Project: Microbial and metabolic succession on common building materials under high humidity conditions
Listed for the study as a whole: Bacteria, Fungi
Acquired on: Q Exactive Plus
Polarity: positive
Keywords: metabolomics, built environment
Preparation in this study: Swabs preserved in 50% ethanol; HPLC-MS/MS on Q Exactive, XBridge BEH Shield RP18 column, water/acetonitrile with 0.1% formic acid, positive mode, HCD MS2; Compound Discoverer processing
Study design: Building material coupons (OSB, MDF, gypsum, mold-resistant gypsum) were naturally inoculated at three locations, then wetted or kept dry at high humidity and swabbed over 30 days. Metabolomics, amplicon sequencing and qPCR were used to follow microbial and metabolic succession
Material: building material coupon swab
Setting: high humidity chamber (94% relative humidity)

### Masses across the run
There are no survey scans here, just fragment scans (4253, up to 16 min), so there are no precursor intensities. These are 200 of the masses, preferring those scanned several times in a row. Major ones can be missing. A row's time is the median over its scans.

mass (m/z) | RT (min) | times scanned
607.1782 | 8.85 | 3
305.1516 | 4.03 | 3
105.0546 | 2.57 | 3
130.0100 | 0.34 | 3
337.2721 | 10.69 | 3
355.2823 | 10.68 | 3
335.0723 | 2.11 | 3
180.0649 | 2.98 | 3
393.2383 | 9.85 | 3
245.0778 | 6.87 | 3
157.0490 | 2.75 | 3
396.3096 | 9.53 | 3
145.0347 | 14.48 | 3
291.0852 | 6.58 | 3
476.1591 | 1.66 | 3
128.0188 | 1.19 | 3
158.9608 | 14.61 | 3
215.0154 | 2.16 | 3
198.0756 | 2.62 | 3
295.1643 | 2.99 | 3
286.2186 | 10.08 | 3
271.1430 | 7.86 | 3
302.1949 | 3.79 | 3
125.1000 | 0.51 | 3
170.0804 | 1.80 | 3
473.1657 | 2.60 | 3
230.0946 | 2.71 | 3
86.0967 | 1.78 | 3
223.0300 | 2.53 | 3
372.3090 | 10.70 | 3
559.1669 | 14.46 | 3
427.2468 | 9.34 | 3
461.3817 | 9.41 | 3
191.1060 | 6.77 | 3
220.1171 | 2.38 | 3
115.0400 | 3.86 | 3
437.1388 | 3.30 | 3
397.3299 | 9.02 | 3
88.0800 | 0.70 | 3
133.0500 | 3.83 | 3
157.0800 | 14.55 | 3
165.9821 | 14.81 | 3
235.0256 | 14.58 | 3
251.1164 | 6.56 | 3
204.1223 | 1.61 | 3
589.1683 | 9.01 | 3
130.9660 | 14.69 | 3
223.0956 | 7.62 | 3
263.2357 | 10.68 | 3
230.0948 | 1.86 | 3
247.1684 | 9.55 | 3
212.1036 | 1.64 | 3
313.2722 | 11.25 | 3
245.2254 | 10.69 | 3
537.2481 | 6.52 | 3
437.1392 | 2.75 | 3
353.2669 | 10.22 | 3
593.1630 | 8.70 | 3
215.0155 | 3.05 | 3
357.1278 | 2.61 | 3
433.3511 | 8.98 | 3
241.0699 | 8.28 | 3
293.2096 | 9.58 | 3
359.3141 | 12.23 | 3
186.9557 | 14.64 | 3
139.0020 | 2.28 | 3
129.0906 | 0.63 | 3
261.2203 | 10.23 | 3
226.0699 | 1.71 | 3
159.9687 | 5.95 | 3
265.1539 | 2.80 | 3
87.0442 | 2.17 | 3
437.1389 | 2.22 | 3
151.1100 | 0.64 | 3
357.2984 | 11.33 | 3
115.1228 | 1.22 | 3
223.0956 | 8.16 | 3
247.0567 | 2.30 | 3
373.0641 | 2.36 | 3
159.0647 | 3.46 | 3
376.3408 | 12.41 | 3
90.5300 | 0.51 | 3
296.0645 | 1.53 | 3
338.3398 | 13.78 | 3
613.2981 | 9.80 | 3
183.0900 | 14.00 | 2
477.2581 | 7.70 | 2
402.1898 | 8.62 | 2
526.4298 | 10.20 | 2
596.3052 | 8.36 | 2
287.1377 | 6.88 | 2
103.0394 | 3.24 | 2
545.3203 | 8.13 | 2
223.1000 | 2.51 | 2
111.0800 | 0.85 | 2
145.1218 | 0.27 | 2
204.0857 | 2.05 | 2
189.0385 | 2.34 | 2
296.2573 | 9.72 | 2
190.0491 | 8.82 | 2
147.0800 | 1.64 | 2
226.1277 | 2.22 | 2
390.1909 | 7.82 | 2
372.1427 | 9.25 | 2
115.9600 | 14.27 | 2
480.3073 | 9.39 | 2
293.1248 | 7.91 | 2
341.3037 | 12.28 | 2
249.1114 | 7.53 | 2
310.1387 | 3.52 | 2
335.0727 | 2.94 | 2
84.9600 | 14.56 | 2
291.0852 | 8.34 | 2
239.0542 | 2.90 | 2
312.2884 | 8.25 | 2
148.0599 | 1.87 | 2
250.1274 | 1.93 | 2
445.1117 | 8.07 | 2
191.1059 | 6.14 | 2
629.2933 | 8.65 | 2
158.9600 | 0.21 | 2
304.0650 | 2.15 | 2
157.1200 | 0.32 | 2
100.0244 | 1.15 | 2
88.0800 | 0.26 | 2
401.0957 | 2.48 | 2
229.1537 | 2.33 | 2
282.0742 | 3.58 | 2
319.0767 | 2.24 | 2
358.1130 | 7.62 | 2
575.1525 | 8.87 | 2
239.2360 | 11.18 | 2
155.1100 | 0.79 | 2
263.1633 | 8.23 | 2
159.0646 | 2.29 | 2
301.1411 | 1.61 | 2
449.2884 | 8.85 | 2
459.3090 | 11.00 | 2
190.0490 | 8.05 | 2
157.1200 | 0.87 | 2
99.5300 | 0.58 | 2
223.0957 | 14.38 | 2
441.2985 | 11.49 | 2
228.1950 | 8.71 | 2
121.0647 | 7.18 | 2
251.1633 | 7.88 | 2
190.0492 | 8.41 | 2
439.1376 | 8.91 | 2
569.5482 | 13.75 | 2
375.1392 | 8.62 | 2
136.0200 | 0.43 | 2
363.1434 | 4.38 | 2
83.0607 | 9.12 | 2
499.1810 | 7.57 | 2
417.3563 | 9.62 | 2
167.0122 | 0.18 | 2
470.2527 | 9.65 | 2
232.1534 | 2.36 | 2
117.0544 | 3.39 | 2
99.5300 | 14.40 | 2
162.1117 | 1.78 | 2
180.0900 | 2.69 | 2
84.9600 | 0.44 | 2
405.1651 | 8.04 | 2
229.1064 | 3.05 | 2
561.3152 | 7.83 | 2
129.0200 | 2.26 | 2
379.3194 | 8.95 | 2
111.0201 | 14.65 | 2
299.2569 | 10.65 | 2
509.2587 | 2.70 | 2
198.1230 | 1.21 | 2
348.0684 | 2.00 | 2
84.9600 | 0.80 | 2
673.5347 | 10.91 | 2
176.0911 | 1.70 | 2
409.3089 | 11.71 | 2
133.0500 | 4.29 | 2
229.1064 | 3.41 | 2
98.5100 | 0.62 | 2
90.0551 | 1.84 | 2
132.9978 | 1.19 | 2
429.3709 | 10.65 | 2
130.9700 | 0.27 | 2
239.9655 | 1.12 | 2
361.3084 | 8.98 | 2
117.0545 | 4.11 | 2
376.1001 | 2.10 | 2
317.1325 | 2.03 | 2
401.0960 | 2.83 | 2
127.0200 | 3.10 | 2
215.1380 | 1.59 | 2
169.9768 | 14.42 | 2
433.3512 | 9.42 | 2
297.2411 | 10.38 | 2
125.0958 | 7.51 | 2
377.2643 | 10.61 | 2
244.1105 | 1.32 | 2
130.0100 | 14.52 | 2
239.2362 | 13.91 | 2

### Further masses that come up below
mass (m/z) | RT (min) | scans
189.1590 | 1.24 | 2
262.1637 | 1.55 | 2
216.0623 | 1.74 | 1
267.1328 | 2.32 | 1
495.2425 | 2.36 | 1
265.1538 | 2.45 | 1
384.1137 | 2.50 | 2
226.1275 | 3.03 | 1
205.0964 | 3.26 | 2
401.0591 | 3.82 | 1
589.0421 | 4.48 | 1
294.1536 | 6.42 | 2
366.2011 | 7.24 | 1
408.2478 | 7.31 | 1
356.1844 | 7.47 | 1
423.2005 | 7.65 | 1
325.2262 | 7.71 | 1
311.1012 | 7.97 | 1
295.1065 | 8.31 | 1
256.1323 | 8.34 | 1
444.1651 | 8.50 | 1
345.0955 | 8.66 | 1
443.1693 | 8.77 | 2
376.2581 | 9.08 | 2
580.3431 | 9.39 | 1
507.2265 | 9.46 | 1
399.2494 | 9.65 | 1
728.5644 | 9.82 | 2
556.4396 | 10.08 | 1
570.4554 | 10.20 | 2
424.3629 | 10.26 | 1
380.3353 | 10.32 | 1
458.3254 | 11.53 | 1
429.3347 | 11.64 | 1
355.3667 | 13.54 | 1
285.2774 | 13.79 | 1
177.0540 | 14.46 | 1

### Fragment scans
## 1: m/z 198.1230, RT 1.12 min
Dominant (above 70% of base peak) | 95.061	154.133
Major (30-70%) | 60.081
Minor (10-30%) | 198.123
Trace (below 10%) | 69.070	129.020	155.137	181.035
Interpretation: Likely Hercynine, C[N+](C)(C)C(Cc1cnc[nH]1)C(=O)[O-] (C9H15N3O2, [M+H]+). (p = 0.75).
Peak formulas, by exact mass:
- 60.081 = C3H10N+ protonated trimethylamine
- 95.061 = C5H7N2+
- 154.133 = C8H16N3+ (loss of CO2)
- 198.123 = C9H16N3O2+ precursor
Candidates for C9H15N3O2 [M+H]+, with the chance of each:
- Hercynine, C[N+](C)(C)C(Cc1cnc[nH]1)C(=O)[O-] 0.75
- something else 0.25

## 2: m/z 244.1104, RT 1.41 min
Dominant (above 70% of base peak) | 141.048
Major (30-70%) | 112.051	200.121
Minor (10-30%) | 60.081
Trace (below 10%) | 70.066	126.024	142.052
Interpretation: Likely S-methyl-ergothioneine, CSc1ncc(CC(C(=O)[O-])[N+](C)(C)C)[nH]1 (C10H17N3O2S, [M+H]+). (p = 0.72). Likely class: Carboxylic acids and derivatives.
Peak formulas, by exact mass:
- 60.081 = C3H10N+ protonated trimethylamine
- 70.066 = C4H8N+
- 112.051 = C4H6N3O+
- 141.048 = C6H9N2S+
- 200.121 = C9H18N3S+ (loss of CO2)
Candidates for C10H17N3O2S [M+H]+, with the chance of each:
- S-methyl-ergothioneine, CSc1ncc(CC(C(=O)[O-])[N+](C)(C)C)[nH]1 0.72
- something else 0.28

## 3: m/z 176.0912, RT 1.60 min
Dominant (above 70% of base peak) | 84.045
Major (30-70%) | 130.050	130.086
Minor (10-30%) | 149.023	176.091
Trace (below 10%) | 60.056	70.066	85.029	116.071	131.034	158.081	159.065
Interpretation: Likely Poly(gamma-ethyl L-glutamate), CCOC(=O)CCC(N)C(=O)O (C7H13NO4, [M+H]+). (p = 0.76). Likely class: Carboxylic acids and derivatives.
Peak formulas, by exact mass:
- 70.066 = C4H8N+
- 84.045 = C4H6NO+ (loss of C3H8O3)
- 85.029 = C4H5O2+ (loss of C3H9NO2)
- 116.071 = C5H10NO2+ (loss of C2H4O2)
- 130.050 = C5H8NO3+ (loss of C2H6O)
- 130.086 = C6H12NO2+ (loss of CH2O2)
- 131.034 = C5H7O4+ (loss of C2H7N)
- 159.065 = C7H11O4+ (loss of NH3)
- 176.091 = C7H14NO4+ precursor
Candidates for C7H13NO4 [M+H]+, with the chance of each:
- Poly(gamma-ethyl L-glutamate), CCOC(=O)CCC(N)C(=O)O 0.76
- something else 0.24

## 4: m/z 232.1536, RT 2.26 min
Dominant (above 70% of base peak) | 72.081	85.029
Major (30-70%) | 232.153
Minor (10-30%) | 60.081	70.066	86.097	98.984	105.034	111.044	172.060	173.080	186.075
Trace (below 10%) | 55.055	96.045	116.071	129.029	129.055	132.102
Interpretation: Fragments are those of a acylcarnitine. Mass fits CAR 4:0, C11H21NO4, as [M+H]+.
Peak formulas, by exact mass:
- 55.055 = C4H7+
- 60.081 = C3H10N+
- 70.066 = C4H8N+
- 72.081 = C4H10N+
- 85.029 = C4H5O2+
- 86.097 = C5H12N+
- 96.045 = C5H6NO+
- 105.034 = C7H5O+
- 111.044 = C6H7O2+
- 116.071 = C5H10NO2+
- 129.055 = C6H9O3+
- 132.102 = C6H14NO2+
- 173.080 = C8H13O4+ (loss of C3H9N)
- 232.153 = C11H22NO4+ precursor

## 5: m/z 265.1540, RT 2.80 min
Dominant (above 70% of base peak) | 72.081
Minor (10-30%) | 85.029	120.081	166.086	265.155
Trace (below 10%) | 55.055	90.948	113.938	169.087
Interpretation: Likely Valylphenylalanine, CC(C)C(N)C(=O)NC(Cc1ccccc1)C(=O)O or a close isomer (C14H20N2O3, [M+H]+). (p = 0.76). Likely class: Carboxylic acids and derivatives.
Peak formulas, by exact mass:
- 72.081 = C4H10N+
- 85.029 = C4H5O2+
- 120.081 = C8H10N+
- 166.086 = C9H12NO2+ (loss of C5H9NO)
- 265.155 = C14H21N2O3+ precursor

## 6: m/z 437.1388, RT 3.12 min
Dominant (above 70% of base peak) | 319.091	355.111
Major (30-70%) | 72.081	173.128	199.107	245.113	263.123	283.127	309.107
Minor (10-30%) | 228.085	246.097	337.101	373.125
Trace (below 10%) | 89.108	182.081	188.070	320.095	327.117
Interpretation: [M+H]+ of C16H24N2O12; best candidate, uncertain: Rhizoferrin, O=C(O)CC(O)(CC(=O)NCCCCNC(=O)CC(O)(CC(=O)O)C(=O)O)C(=O)O. (p = 0.53). Likely class: Carboxylic acids and derivatives.
Peak formulas, by exact mass:
- 72.081 = C4H10N+
- 89.108 = C4H13N2+
- 173.128 = C8H17N2O2+
- 182.081 = C9H12NO3+
- 188.070 = C11H10NO2+
- 199.107 = C9H15N2O3+
- 245.113 = C10H17N2O5+
- 246.097 = C10H16NO6+
- 263.123 = C10H19N2O6+
- 309.107 = C14H17N2O6+
- 319.091 = C15H15N2O6+
- 327.117 = C14H19N2O7+
- 337.101 = C15H17N2O7+
- 373.125 = C15H21N2O9+ (loss of CH2O2 + H2O)
Candidates for C16H24N2O12 [M+H]+, with the chance of each:
- Rhizoferrin, O=C(O)CC(O)(CC(=O)NCCCCNC(=O)CC(O)(CC(=O)O)C(=O)O)C(=O)O 0.53
- O=C(CC(O)C(C(=O)O)C(=O)O)NCCCCNC(=O)CC(O)C(C(=O)O)C(=O)O 0.10
- something else 0.37

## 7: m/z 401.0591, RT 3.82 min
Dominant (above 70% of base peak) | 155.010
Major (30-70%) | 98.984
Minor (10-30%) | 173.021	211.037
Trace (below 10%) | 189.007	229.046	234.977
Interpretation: [M+H]+ of C9H22O13P2; best candidate, uncertain: bis(glycerophospho)glycerol, O=P(O)(OCC(O)CO)OCC(O)COP(=O)(O)OCC(O)CO. (p = 0.61). Likely class: Organic phosphoric acids and derivatives.
Peak formulas, by exact mass:
- 98.984 = H4O4P+
- 155.010 = C3H8O5P+
- 173.021 = C3H10O6P+
- 211.037 = C6H12O6P+
- 229.046 = C6H14O7P+
- 234.977 = C3H9O8P2+
Candidates for C9H22O13P2 [M+H]+, with the chance of each:
- bis(glycerophospho)glycerol, O=P(O)(OCC(O)CO)OCC(O)COP(=O)(O)OCC(O)CO 0.61
- O=P(O)(OCC(O)CO)OP(=O)(OCC(O)CO)OCC(O)CO 0.08
- something else 0.31

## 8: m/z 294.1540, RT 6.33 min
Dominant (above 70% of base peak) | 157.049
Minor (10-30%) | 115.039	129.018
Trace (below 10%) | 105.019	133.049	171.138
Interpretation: Likely Triethyl citrate, CCOC(=O)CC(O)(CC(=O)OCC)C(=O)OCC (C12H20O7, [M+NH4]+). (p = 0.88). Likely class: Carboxylic acids and derivatives.
Peak formulas, by exact mass:
- 105.019 = C3H5O4+
- 115.039 = C5H7O3+
- 129.018 = C5H5O4+
- 133.049 = C5H9O4+
- 157.049 = C7H9O4+
- 171.138 = C10H19O2+
Candidates for C12H20O7 [M+NH4]+, with the chance of each:
- Triethyl citrate, CCOC(=O)CC(O)(CC(=O)OCC)C(=O)OCC 0.88
- something else 0.12

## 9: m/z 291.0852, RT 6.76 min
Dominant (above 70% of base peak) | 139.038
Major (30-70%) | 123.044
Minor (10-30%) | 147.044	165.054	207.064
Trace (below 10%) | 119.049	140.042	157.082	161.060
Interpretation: [M+H]+ of epicatechin (C15H14O6); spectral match. Oc1cc(O)c2c(c1)OC(c1ccc(O)c(O)c1)C(O)C2 Alternative with the same formula: 3`,4,4`,5,7-Pentahydroxyflavan (Oc1cc(O)c2c(c1)OC(c1ccc(O)c(O)c1)CC2O). Class: Flavonoids.
Peak formulas, by exact mass:
- 119.049 = C8H7O+
- 123.044 = C7H7O2+
- 139.038 = C7H7O3+
- 147.044 = C9H7O2+
- 161.060 = C10H9O2+
- 165.054 = C9H9O3+
- 207.064 = C11H11O4+ (loss of C4H4O2)

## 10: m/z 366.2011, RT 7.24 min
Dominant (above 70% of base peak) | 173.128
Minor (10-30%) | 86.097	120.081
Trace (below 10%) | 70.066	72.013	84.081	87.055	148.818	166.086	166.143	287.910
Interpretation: Tentatively Ser-Leu-Phe, CC(C)CC(NC(=O)C(N)CO)C(=O)NC(Cc1ccccc1)C(=O)O or a related isomer (C18H27N3O5, [M+H]+). (p = 0.53). Likely class: Polypeptides.
Peak formulas, by exact mass:
- 70.066 = C4H8N+
- 84.081 = C5H10N+
- 86.097 = C5H12N+
- 87.055 = C3H7N2O+
- 120.081 = C8H10N+
- 166.086 = C9H12NO2+
- 173.128 = C8H17N2O2+
Candidates for C18H27N3O5 [M+H]+, with the chance of each:
- Ser-Leu-Phe, CC(C)CC(NC(=O)C(N)CO)C(=O)NC(Cc1ccccc1)C(=O)O 0.26
- Ser-Ile-Phe, CCC(C)C(NC(=O)C(N)CO)C(=O)NC(Cc1ccccc1)C(=O)O 0.07
- something else 0.67

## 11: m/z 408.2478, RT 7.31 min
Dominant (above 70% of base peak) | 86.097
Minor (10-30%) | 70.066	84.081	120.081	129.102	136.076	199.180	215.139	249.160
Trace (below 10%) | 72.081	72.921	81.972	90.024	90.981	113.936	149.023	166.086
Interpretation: Tentatively Tyr-Leu-Ile, CCC(C)C(NC(=O)C(CC(C)C)NC(=O)C(N)Cc1ccc(O)cc1)C(=O)O or a related isomer (C21H33N3O5, [M+H]+). (p = 0.52).
Peak formulas, by exact mass:
- 70.066 = C4H8N+
- 72.081 = C4H10N+
- 84.081 = C5H10N+
- 86.097 = C5H12N+
- 120.081 = C8H10N+
- 129.102 = C6H13N2O+
- 136.076 = C8H10NO+
- 149.023 = C8H5O3+
- 166.086 = C9H12NO2+
- 199.180 = C11H23N2O+
- 215.139 = C10H19N2O3+
- 249.160 = C14H21N2O2+

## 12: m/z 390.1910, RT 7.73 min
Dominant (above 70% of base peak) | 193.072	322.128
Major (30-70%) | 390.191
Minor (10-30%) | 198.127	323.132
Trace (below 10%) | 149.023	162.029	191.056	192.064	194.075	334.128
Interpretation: Roquefortine C, C22H23N5O2, [M+H]+, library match (level 2). SMILES C=CC(C)(C)C12CC3C(O)=NC(=Cc4cnc[nH]4)C(=O)N3C1Nc1ccccc12. Compound class: Organoheterocyclic compounds / Indoles and derivatives.
Peak formulas, by exact mass:
- 162.029 = C7H4N3O2+
- 191.056 = C8H7N4O2+
- 193.072 = C8H9N4O2+
- 198.127 = C14H16N+
- 322.128 = C17H16N5O2+ (loss of C5H8)
- 390.191 = C22H24N5O2+ precursor

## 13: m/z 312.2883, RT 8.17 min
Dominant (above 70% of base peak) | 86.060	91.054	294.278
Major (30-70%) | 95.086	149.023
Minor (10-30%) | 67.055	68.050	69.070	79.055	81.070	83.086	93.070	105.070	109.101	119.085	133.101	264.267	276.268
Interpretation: A weak lead: SPB 19:2;O2, C19H37NO2, [M+H]+. (p = 0.87).
Peak formulas, by exact mass:
- 67.055 = C5H7+
- 68.050 = C4H6N+
- 69.070 = C5H9+
- 79.055 = C6H7+
- 81.070 = C6H9+
- 83.086 = C6H11+
- 86.060 = C4H8NO+
- 91.054 = C7H7+
- 93.070 = C7H9+
- 95.086 = C7H11+
- 105.070 = C8H9+
- 109.101 = C8H13+
- 119.085 = C9H11+
- 133.101 = C10H13+
- 264.267 = C18H34N+ (loss of CH4O2)
- 276.268 = C19H34N+ (loss of 2 H2O)
- 294.278 = C19H36NO+ (loss of H2O)

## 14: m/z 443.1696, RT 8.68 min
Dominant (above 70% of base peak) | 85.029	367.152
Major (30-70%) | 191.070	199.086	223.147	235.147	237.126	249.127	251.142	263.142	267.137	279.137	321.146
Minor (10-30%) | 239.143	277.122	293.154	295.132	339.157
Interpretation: Likely berkeleyacetal C, CC1OC2OC(=O)C3(C)CC4C5(CO5)C5=CC(=O)OC(C)(C)C5=CC(=O)C4(C)C(C1=O)C23 or a close isomer (C24H26O8, [M+H]+). (p = 0.77). Likely class: Furopyrans.
Peak formulas, by exact mass:
- 85.029 = C4H5O2+
- 191.070 = C11H11O3+
- 235.147 = C18H19+
- 237.126 = C17H17O+
- 239.143 = C17H19O+
- 249.127 = C18H17O+
- 251.142 = C18H19O+
- 267.137 = C18H19O2+
- 277.122 = C19H17O2+
- 279.137 = C19H19O2+
- 293.154 = C20H21O2+
- 295.132 = C19H19O3+
- 367.152 = C22H23O5+ (loss of C2H4O3)
Candidates for C24H26O8 [M+H]+, with the chance of each:
- berkeleyacetal C, CC1OC2OC(=O)C3(C)CC4C5(CO5)C5=CC(=O)OC(C)(C)C5=CC(=O)C4(C)C(C1=O)C23 0.44
- something else 0.56

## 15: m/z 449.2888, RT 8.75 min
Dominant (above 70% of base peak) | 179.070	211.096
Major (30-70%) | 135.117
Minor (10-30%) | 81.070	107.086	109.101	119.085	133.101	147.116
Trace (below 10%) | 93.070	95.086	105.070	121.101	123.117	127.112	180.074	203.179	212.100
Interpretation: [M+H]+ of C26H40O6; best candidate, uncertain: COC(=O)C1=C(C)C(C)(CC=C(C)CCC=C(C)CCC(O)C(C)(C)O)C(O)=C(C)C1=O. (p = 0.63). Likely class: Prenol lipids.
Peak formulas, by exact mass:
- 81.070 = C6H9+
- 93.070 = C7H9+
- 95.086 = C7H11+
- 105.070 = C8H9+
- 107.086 = C8H11+
- 109.101 = C8H13+
- 119.085 = C9H11+
- 121.101 = C9H13+
- 123.117 = C9H15+
- 127.112 = C8H15O+
- 133.101 = C10H13+
- 135.117 = C10H15+
- 147.116 = C11H15+
- 179.070 = C10H11O3+
- 203.179 = C15H23+
- 211.096 = C11H15O4+
Candidates for C26H40O6 [M+H]+, with the chance of each:
- COC(=O)C1=C(C)C(C)(CC=C(C)CCC=C(C)CCC(O)C(C)(C)O)C(O)=C(C)C1=O 0.63
- COC(=O)C1=C(C)C(C)(CC=C(C)CCC2C(C)(O)CCC(O)C2(C)C)C(=O)C(C)=C1O 0.07
- something else 0.30

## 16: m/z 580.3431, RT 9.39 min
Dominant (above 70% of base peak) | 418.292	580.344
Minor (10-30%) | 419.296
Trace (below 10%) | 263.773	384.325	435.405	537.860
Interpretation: Likely Epicoccamide, CC(CCCCCCCCCCCCCCOC1OC(CO)C(O)C(O)C1O)C(O)=C1C(=O)C(C)N(C)C1=O or a close isomer (C29H51NO9, [M+Na]+). (p = 0.72). Likely class: Fatty Acyls.
Peak formulas, by exact mass:
- 418.292 = C23H41NNaO4+
- 580.344 = C29H51NNaO9+ precursor

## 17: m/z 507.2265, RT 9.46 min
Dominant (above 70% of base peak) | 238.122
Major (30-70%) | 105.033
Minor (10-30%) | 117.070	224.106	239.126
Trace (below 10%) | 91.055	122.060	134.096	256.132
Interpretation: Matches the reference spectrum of Asperphenamate. Formula C32H30N2O4, ion [M+H]+, structure O=C(NC(COC(=O)C(Cc1ccccc1)NC(=O)c1ccccc1)Cc1ccccc1)c1ccccc1. Class: Organic acids and derivatives / Carboxylic acids and derivatives.
Peak formulas, by exact mass:
- 105.033 = C7H5O+ benzoyl
- 117.070 = C9H9+
- 122.060 = C7H8NO+
- 134.096 = C9H12N+
- 224.106 = C15H14NO+
- 238.122 = C16H16NO+
- 256.132 = C16H18NO2+

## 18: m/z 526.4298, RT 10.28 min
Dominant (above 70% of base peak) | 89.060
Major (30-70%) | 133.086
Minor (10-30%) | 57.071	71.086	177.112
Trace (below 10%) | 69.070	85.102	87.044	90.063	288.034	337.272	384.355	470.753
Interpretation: Tentatively CCCCCCCCCCCCCOCCOCCOCCOCCOCCOCCOCCO or a related isomer (C27H56O8, [M+NH4]+). (p = 0.69). Likely class: Organooxygen compounds.
Peak formulas, by exact mass:
- 57.071 = C4H9+
- 69.070 = C5H9+
- 71.086 = C5H11+
- 85.102 = C6H13+
- 87.044 = C4H7O2+

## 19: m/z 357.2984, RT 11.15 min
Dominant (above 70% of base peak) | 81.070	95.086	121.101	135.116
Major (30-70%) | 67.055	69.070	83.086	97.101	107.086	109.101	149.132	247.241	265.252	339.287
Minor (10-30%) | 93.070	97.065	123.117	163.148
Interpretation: [M+H]+ of MG 18:1, C21H40O4. (p = 0.97).
Peak formulas, by exact mass:
- 67.055 = C5H7+
- 69.070 = C5H9+
- 81.070 = C6H9+
- 83.086 = C6H11+
- 93.070 = C7H9+
- 95.086 = C7H11+
- 97.065 = C6H9O+
- 97.101 = C7H13+
- 107.086 = C8H11+
- 109.101 = C8H13+
- 121.101 = C9H13+
- 123.117 = C9H15+
- 135.116 = C10H15+
- 149.132 = C11H17+
- 163.148 = C12H19+
- 247.241 = C18H31+
- 265.252 = C18H33O+ (loss of C3H8O3)

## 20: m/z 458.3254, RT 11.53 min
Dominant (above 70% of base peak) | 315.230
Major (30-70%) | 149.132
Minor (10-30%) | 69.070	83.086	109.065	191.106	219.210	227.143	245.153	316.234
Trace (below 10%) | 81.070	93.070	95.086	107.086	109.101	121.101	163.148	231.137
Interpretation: [M+NH4]+ of C28H40O4; best candidate, uncertain: Jiangxienone, CC(C)C(C)C=CC(C)C1CCC2C(=CC(=O)OC3(C)CCC=CC3=O)C(=O)CCC21C. (p = 0.56).
Peak formulas, by exact mass:
- 69.070 = C5H9+
- 81.070 = C6H9+
- 83.086 = C6H11+
- 93.070 = C7H9+
- 95.086 = C7H11+
- 107.086 = C8H11+
- 109.065 = C7H9O+
- 109.101 = C8H13+
- 121.101 = C9H13+
- 149.132 = C11H17+
- 163.148 = C12H19+
- 191.106 = C12H15O2+
- 219.210 = C16H27+
- 227.143 = C16H19O+
- 231.137 = C15H19O2+
- 245.153 = C16H21O2+
- 315.230 = C21H31O2+
Candidates for C28H40O4 [M+NH4]+, with the chance of each:
- Jiangxienone, CC(C)C(C)C=CC(C)C1CCC2C(=CC(=O)OC3(C)CCC=CC3=O)C(=O)CCC21C 0.56
- something else 0.44

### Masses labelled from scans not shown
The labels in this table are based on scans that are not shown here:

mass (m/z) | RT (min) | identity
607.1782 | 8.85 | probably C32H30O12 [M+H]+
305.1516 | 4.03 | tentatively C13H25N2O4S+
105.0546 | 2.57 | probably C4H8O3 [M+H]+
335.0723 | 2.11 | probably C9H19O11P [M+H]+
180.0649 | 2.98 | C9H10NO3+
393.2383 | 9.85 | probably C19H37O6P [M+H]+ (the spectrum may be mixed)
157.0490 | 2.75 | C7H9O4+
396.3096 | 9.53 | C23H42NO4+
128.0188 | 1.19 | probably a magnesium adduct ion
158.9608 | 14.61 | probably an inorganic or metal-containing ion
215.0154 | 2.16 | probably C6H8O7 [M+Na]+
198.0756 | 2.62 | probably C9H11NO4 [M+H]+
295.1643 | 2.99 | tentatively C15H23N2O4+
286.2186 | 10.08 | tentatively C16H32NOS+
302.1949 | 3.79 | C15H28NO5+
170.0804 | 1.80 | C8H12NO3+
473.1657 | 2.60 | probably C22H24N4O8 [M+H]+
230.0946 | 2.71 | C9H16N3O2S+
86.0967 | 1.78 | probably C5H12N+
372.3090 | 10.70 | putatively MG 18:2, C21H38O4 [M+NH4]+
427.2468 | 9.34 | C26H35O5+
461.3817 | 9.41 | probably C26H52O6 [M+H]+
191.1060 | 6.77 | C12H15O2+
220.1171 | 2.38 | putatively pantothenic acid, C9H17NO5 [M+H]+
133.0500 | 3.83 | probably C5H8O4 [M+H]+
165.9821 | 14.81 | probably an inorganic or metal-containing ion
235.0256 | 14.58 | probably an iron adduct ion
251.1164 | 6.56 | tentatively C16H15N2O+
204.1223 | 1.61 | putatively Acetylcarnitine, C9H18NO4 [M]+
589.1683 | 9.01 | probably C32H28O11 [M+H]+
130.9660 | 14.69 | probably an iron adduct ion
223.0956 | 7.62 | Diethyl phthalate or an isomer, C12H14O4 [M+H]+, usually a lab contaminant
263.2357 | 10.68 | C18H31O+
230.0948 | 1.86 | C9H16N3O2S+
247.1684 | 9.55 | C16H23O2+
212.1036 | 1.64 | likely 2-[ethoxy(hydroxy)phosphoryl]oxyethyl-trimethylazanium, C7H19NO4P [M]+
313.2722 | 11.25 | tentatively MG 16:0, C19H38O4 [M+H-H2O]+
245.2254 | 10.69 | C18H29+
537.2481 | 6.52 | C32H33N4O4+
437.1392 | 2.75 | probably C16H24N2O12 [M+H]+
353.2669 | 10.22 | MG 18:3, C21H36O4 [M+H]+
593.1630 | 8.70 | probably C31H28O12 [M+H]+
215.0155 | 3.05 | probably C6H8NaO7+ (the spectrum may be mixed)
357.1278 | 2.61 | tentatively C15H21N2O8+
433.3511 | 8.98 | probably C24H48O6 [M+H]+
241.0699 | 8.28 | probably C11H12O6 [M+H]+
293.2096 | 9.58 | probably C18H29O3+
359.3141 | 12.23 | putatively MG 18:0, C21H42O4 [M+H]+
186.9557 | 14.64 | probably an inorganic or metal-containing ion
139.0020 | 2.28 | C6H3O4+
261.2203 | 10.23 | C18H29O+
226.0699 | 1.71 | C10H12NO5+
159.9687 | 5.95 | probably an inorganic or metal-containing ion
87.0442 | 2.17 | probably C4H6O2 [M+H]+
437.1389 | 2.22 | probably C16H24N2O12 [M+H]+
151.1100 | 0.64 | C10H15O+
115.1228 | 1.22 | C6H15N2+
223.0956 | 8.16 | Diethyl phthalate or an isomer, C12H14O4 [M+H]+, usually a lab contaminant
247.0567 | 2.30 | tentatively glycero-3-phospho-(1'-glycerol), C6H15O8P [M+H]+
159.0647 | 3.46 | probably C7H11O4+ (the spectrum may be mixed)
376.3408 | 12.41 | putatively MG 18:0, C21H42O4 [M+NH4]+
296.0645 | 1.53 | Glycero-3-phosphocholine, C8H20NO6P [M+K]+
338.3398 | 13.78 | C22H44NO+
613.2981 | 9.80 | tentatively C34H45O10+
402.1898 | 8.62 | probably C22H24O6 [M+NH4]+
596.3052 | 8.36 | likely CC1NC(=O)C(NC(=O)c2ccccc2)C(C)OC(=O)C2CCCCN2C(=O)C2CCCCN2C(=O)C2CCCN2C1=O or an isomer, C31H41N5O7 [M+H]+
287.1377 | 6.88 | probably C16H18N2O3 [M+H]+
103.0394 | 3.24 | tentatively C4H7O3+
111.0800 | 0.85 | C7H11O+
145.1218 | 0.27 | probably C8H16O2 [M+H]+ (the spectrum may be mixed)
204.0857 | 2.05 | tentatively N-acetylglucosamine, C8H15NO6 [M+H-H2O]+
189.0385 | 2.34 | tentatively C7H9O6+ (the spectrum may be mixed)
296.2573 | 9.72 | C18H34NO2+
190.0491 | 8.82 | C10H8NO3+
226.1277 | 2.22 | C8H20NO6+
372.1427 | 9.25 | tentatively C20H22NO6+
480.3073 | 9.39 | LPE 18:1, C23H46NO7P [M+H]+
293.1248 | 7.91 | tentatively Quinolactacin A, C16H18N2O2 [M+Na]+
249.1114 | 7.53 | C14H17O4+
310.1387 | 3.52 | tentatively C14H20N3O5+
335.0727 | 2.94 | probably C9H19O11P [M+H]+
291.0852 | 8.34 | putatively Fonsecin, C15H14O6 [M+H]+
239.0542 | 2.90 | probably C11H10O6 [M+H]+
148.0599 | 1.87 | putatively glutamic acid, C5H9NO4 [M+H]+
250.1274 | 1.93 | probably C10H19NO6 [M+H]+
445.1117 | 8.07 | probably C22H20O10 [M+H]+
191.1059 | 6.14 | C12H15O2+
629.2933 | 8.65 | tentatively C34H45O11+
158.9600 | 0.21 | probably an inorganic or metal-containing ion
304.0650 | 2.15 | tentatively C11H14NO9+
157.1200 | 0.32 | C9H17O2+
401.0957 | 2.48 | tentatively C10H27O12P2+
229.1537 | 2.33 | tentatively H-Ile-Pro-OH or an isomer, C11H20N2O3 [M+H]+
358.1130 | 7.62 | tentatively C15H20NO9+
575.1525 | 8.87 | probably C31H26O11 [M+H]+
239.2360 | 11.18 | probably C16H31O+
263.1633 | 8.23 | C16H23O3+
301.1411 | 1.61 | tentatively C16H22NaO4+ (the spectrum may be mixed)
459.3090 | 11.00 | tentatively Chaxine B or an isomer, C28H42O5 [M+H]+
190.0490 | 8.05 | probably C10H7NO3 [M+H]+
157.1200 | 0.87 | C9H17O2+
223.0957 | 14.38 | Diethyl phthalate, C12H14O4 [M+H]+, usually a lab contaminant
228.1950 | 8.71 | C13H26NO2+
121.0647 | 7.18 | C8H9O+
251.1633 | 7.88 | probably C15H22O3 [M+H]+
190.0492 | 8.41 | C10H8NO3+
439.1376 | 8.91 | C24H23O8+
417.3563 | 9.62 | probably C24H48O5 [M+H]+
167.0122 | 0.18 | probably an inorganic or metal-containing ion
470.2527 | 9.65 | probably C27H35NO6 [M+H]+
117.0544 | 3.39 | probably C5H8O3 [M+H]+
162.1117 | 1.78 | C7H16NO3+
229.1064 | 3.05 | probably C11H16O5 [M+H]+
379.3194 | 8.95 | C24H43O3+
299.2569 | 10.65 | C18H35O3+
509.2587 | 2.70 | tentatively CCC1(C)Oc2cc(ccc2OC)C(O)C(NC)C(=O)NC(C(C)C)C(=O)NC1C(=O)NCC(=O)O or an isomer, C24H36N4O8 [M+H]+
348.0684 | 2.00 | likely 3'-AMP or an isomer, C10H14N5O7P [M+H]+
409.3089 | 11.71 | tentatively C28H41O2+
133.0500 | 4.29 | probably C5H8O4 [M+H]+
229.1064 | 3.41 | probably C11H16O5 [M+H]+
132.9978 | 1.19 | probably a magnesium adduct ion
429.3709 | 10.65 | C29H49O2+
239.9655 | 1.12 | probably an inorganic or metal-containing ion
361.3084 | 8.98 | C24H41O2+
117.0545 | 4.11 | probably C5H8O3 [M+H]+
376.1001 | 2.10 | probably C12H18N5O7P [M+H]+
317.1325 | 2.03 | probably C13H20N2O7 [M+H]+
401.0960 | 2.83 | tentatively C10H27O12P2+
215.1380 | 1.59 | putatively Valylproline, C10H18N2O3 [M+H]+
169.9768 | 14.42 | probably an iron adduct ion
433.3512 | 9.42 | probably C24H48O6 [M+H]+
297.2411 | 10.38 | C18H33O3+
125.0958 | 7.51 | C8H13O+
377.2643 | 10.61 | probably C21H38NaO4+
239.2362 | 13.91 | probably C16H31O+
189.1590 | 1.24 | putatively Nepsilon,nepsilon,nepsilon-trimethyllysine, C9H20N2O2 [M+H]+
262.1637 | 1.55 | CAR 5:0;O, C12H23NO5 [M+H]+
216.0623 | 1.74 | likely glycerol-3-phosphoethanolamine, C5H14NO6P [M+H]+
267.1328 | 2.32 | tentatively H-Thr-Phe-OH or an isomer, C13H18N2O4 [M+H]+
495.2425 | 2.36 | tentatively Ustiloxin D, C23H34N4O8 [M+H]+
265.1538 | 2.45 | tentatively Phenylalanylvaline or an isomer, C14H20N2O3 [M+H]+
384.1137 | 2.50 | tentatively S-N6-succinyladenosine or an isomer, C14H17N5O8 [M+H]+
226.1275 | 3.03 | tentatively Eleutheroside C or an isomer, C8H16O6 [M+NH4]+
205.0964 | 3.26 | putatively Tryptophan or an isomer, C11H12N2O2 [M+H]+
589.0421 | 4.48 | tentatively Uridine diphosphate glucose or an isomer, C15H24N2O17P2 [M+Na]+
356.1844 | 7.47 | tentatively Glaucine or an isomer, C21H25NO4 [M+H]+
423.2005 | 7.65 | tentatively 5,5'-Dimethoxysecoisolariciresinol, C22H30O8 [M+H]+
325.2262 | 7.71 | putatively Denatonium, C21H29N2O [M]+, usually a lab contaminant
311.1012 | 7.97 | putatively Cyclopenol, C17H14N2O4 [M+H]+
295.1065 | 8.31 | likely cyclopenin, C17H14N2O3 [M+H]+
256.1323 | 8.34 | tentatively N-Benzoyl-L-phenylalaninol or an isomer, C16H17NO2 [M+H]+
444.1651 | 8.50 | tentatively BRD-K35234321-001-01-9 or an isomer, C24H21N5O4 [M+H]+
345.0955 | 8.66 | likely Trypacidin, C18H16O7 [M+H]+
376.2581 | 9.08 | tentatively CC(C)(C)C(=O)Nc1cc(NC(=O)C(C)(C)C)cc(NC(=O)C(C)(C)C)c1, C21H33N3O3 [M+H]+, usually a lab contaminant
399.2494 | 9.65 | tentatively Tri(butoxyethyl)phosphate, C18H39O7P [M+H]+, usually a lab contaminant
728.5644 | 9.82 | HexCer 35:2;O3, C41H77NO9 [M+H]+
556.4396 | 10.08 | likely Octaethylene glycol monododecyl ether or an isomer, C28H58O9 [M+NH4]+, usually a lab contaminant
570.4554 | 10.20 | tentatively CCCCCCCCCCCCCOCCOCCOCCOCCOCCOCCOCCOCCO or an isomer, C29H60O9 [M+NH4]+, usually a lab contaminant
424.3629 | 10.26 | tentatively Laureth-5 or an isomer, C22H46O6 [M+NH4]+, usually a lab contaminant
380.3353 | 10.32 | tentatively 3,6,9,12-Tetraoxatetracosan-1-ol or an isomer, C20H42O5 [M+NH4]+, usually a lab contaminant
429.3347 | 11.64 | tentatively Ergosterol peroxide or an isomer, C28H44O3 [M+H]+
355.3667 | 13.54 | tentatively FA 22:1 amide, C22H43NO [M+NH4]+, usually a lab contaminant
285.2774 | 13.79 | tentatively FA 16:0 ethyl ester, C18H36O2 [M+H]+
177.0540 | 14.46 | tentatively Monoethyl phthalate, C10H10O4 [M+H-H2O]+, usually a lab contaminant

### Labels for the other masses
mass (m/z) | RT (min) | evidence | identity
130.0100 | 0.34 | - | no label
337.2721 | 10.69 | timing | probably [M+H-H2O]+ of the molecule that gives 372.3090 (putatively MG 18:2)
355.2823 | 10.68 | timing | probably [M+H]+ of the molecule that gives 372.3090 (putatively MG 18:2)
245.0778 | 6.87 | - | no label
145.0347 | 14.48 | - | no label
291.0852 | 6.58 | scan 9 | putatively epicatechin or an isomer, C15H14O6 [M+H]+
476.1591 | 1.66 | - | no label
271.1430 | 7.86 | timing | probably [M+H]+ of the molecule that gives 293.1248 (tentatively Quinolactacin A)
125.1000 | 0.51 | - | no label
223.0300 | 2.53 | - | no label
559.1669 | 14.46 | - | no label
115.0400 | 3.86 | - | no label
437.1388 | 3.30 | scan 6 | tentatively Rhizoferrin, C16H24N2O12 [M+H]+
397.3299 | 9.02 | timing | probably [M+H-2H2O]+ of the molecule that gives 433.3511 (C24H48O6)
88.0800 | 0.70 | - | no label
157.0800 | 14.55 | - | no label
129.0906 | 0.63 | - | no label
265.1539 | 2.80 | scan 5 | likely Valylphenylalanine or an isomer, C14H20N2O3 [M+H]+
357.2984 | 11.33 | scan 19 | MG 18:1, C21H40O4 [M+H]+
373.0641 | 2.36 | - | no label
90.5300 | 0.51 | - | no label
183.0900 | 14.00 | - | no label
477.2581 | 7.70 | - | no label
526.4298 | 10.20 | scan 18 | tentatively CCCCCCCCCCCCCOCCOCCOCCOCCOCCOCCOCCO or an isomer, C27H56O8 [M+NH4]+, usually a lab contaminant
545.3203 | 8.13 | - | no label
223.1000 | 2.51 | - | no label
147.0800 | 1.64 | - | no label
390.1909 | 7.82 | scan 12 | putatively Roquefortine C, C22H23N5O2 [M+H]+
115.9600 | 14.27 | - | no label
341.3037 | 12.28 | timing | probably [M+H-H2O]+ of the molecule that gives 359.3141 (putatively MG 18:0)
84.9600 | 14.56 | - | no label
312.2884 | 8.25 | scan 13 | tentatively SPB 19:2;O2, C19H37NO2 [M+H]+
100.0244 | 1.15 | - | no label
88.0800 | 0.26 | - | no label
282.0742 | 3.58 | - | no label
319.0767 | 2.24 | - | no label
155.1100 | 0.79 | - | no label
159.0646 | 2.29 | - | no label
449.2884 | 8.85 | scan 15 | tentatively COC(=O)C1=C(C)C(C)(CC=C(C)CCC=C(C)CCC(O)C(C)(C)O)C(O)=C(C)C1=O, C26H40O6 [M+H]+
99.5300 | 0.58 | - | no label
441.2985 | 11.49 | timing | probably [M+H]+ of the molecule that gives 458.3254 (tentatively Jiangxienone)
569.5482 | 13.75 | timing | probably [2M+H]+ of the molecule that gives 285.2774 (tentatively FA 16:0 ethyl ester)
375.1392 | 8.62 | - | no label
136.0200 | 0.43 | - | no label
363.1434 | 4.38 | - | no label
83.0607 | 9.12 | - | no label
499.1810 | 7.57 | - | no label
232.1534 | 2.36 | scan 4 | CAR 4:0, C11H21NO4 [M+H]+
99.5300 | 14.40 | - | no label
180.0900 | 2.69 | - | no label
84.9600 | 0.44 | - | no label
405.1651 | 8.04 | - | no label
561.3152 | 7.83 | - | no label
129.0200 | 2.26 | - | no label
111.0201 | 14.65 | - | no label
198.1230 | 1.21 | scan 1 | likely Hercynine, C9H15N3O2 [M+H]+
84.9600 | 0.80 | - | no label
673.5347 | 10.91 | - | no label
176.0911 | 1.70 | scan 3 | likely Poly(gamma-ethyl L-glutamate), C7H13NO4 [M+H]+
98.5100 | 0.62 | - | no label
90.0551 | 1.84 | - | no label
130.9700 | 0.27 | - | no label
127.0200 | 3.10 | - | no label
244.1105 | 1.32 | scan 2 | likely S-methyl-ergothioneine, C10H17N3O2S [M+H]+
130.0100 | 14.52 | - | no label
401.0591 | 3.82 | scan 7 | tentatively bis(glycerophospho)glycerol, C9H22O13P2 [M+H]+
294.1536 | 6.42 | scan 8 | likely Triethyl citrate, C12H20O7 [M+NH4]+, usually a lab contaminant
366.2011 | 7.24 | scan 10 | tentatively Ser-Leu-Phe or an isomer, C18H27N3O5 [M+H]+
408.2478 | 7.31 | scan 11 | tentatively Tyr-Leu-Ile or an isomer, C21H33N3O5 [M+H]+
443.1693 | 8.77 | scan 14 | likely berkeleyacetal C or an isomer, C24H26O8 [M+H]+
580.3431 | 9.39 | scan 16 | likely Epicoccamide or an isomer, C29H51NO9 [M+Na]+
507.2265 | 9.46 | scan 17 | putatively Asperphenamate, C32H30N2O4 [M+H]+
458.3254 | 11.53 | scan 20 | tentatively Jiangxienone, C28H40O4 [M+NH4]+

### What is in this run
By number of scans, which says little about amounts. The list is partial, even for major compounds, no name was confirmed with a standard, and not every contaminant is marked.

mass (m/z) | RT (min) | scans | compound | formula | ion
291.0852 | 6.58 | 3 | putatively epicatechin or an isomer | C15H14O6 | [M+H]+
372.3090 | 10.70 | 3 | putatively MG 18:2 | C21H38O4 | [M+NH4]+
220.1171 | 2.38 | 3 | putatively pantothenic acid | C9H17NO5 | [M+H]+
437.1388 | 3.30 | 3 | tentatively Rhizoferrin | C16H24N2O12 | [M+H]+
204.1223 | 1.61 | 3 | putatively Acetylcarnitine | C9H18NO4 | [M]+
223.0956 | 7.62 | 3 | Diethyl phthalate or an isomer, usually a lab contaminant | C12H14O4 | [M+H]+
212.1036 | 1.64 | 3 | likely 2-[ethoxy(hydroxy)phosphoryl]oxyethyl-trimethylazanium | C7H19NO4P | [M]+
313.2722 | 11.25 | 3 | tentatively MG 16:0 | C19H38O4 | [M+H-H2O]+
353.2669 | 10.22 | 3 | MG 18:3 | C21H36O4 | [M+H]+
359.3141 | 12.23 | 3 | putatively MG 18:0 | C21H42O4 | [M+H]+
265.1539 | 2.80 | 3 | likely Valylphenylalanine or an isomer | C14H20N2O3 | [M+H]+
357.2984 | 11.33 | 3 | MG 18:1 | C21H40O4 | [M+H]+
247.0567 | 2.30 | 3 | tentatively glycero-3-phospho-(1'-glycerol) | C6H15O8P | [M+H]+
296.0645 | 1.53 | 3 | Glycero-3-phosphocholine | C8H20NO6P | [M+K]+
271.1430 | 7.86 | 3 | tentatively Quinolactacin A | C16H18N2O2 | probably [M+H]+
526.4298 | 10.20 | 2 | tentatively CCCCCCCCCCCCCOCCOCCOCCOCCOCCOCCOCCO or an isomer, usually a lab contaminant | C27H56O8 | [M+NH4]+
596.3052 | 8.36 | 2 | likely CC1NC(=O)C(NC(=O)c2ccccc2)C(C)OC(=O)C2CCCCN2C(=O)C2CCCCN2C(=O)C2CCCN2C1=O or an isomer | C31H41N5O7 | [M+H]+
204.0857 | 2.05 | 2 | tentatively N-acetylglucosamine | C8H15NO6 | [M+H-H2O]+
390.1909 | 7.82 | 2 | putatively Roquefortine C | C22H23N5O2 | [M+H]+
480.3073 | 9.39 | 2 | LPE 18:1 | C23H46NO7P | [M+H]+
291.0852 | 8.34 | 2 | putatively Fonsecin | C15H14O6 | [M+H]+
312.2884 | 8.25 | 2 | tentatively SPB 19:2;O2 | C19H37NO2 | [M+H]+
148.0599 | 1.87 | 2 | putatively glutamic acid | C5H9NO4 | [M+H]+
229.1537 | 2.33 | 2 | tentatively H-Ile-Pro-OH or an isomer | C11H20N2O3 | [M+H]+
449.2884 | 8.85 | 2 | tentatively COC(=O)C1=C(C)C(C)(CC=C(C)CCC=C(C)CCC(O)C(C)(C)O)C(O)=C(C)C1=O | C26H40O6 | [M+H]+
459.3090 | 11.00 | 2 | tentatively Chaxine B or an isomer | C28H42O5 | [M+H]+
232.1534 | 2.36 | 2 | CAR 4:0 | C11H21NO4 | [M+H]+
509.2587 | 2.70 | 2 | tentatively CCC1(C)Oc2cc(ccc2OC)C(O)C(NC)C(=O)NC(C(C)C)C(=O)NC1C(=O)NCC(=O)O or an isomer | C24H36N4O8 | [M+H]+
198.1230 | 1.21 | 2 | likely Hercynine | C9H15N3O2 | [M+H]+
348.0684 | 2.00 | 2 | likely 3'-AMP or an isomer | C10H14N5O7P | [M+H]+
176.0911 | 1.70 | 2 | likely Poly(gamma-ethyl L-glutamate) | C7H13NO4 | [M+H]+
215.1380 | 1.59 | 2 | putatively Valylproline | C10H18N2O3 | [M+H]+
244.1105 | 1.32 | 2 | likely S-methyl-ergothioneine | C10H17N3O2S | [M+H]+
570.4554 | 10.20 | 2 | tentatively CCCCCCCCCCCCCOCCOCCOCCOCCOCCOCCOCCOCCO or an isomer, usually a lab contaminant | C29H60O9 | [M+NH4]+
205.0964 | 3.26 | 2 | putatively Tryptophan or an isomer | C11H12N2O2 | [M+H]+
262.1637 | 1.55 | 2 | CAR 5:0;O | C12H23NO5 | [M+H]+
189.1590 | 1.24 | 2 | putatively Nepsilon,nepsilon,nepsilon-trimethyllysine | C9H20N2O2 | [M+H]+
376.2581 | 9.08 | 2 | tentatively CC(C)(C)C(=O)Nc1cc(NC(=O)C(C)(C)C)cc(NC(=O)C(C)(C)C)c1, usually a lab contaminant | C21H33N3O3 | [M+H]+
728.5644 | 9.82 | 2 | HexCer 35:2;O3 | C41H77NO9 | [M+H]+
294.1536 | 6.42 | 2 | likely Triethyl citrate, usually a lab contaminant | C12H20O7 | [M+NH4]+
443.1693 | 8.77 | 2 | likely berkeleyacetal C or an isomer | C24H26O8 | [M+H]+
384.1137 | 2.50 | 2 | tentatively S-N6-succinyladenosine or an isomer | C14H17N5O8 | [M+H]+
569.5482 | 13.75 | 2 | tentatively FA 16:0 ethyl ester | C18H36O2 | probably [2M+H]+
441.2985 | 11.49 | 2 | tentatively Jiangxienone | C28H40O4 | probably [M+H]+
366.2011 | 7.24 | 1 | tentatively Ser-Leu-Phe or an isomer | C18H27N3O5 | [M+H]+
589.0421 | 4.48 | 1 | tentatively Uridine diphosphate glucose or an isomer | C15H24N2O17P2 | [M+Na]+
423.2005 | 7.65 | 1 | tentatively 5,5'-Dimethoxysecoisolariciresinol | C22H30O8 | [M+H]+
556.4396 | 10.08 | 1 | likely Octaethylene glycol monododecyl ether or an isomer, usually a lab contaminant | C28H58O9 | [M+NH4]+
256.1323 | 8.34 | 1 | tentatively N-Benzoyl-L-phenylalaninol or an isomer | C16H17NO2 | [M+H]+
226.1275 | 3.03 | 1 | tentatively Eleutheroside C or an isomer | C8H16O6 | [M+NH4]+
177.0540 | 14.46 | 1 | tentatively Monoethyl phthalate, usually a lab contaminant | C10H10O4 | [M+H-H2O]+
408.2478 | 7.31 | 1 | tentatively Tyr-Leu-Ile or an isomer | C21H33N3O5 | [M+H]+
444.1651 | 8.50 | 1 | tentatively BRD-K35234321-001-01-9 or an isomer | C24H21N5O4 | [M+H]+
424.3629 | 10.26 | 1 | tentatively Laureth-5 or an isomer, usually a lab contaminant | C22H46O6 | [M+NH4]+
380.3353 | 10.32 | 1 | tentatively 3,6,9,12-Tetraoxatetracosan-1-ol or an isomer, usually a lab contaminant | C20H42O5 | [M+NH4]+
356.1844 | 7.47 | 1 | tentatively Glaucine or an isomer | C21H25NO4 | [M+H]+
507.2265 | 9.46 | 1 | putatively Asperphenamate | C32H30N2O4 | [M+H]+
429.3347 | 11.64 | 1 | tentatively Ergosterol peroxide or an isomer | C28H44O3 | [M+H]+
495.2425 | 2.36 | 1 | tentatively Ustiloxin D | C23H34N4O8 | [M+H]+
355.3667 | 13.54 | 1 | tentatively FA 22:1 amide, usually a lab contaminant | C22H43NO | [M+NH4]+
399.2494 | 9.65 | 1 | tentatively Tri(butoxyethyl)phosphate, usually a lab contaminant | C18H39O7P | [M+H]+
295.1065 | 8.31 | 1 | likely cyclopenin | C17H14N2O3 | [M+H]+
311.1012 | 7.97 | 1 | putatively Cyclopenol | C17H14N2O4 | [M+H]+
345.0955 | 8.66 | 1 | likely Trypacidin | C18H16O7 | [M+H]+
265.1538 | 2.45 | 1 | tentatively Phenylalanylvaline or an isomer | C14H20N2O3 | [M+H]+
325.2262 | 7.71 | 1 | putatively Denatonium, usually a lab contaminant | C21H29N2O | [M]+
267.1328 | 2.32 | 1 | tentatively H-Thr-Phe-OH or an isomer | C13H18N2O4 | [M+H]+
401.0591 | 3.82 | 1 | tentatively bis(glycerophospho)glycerol | C9H22O13P2 | [M+H]+
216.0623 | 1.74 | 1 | likely glycerol-3-phosphoethanolamine | C5H14NO6P | [M+H]+
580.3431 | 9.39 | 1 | likely Epicoccamide or an isomer | C29H51NO9 | [M+Na]+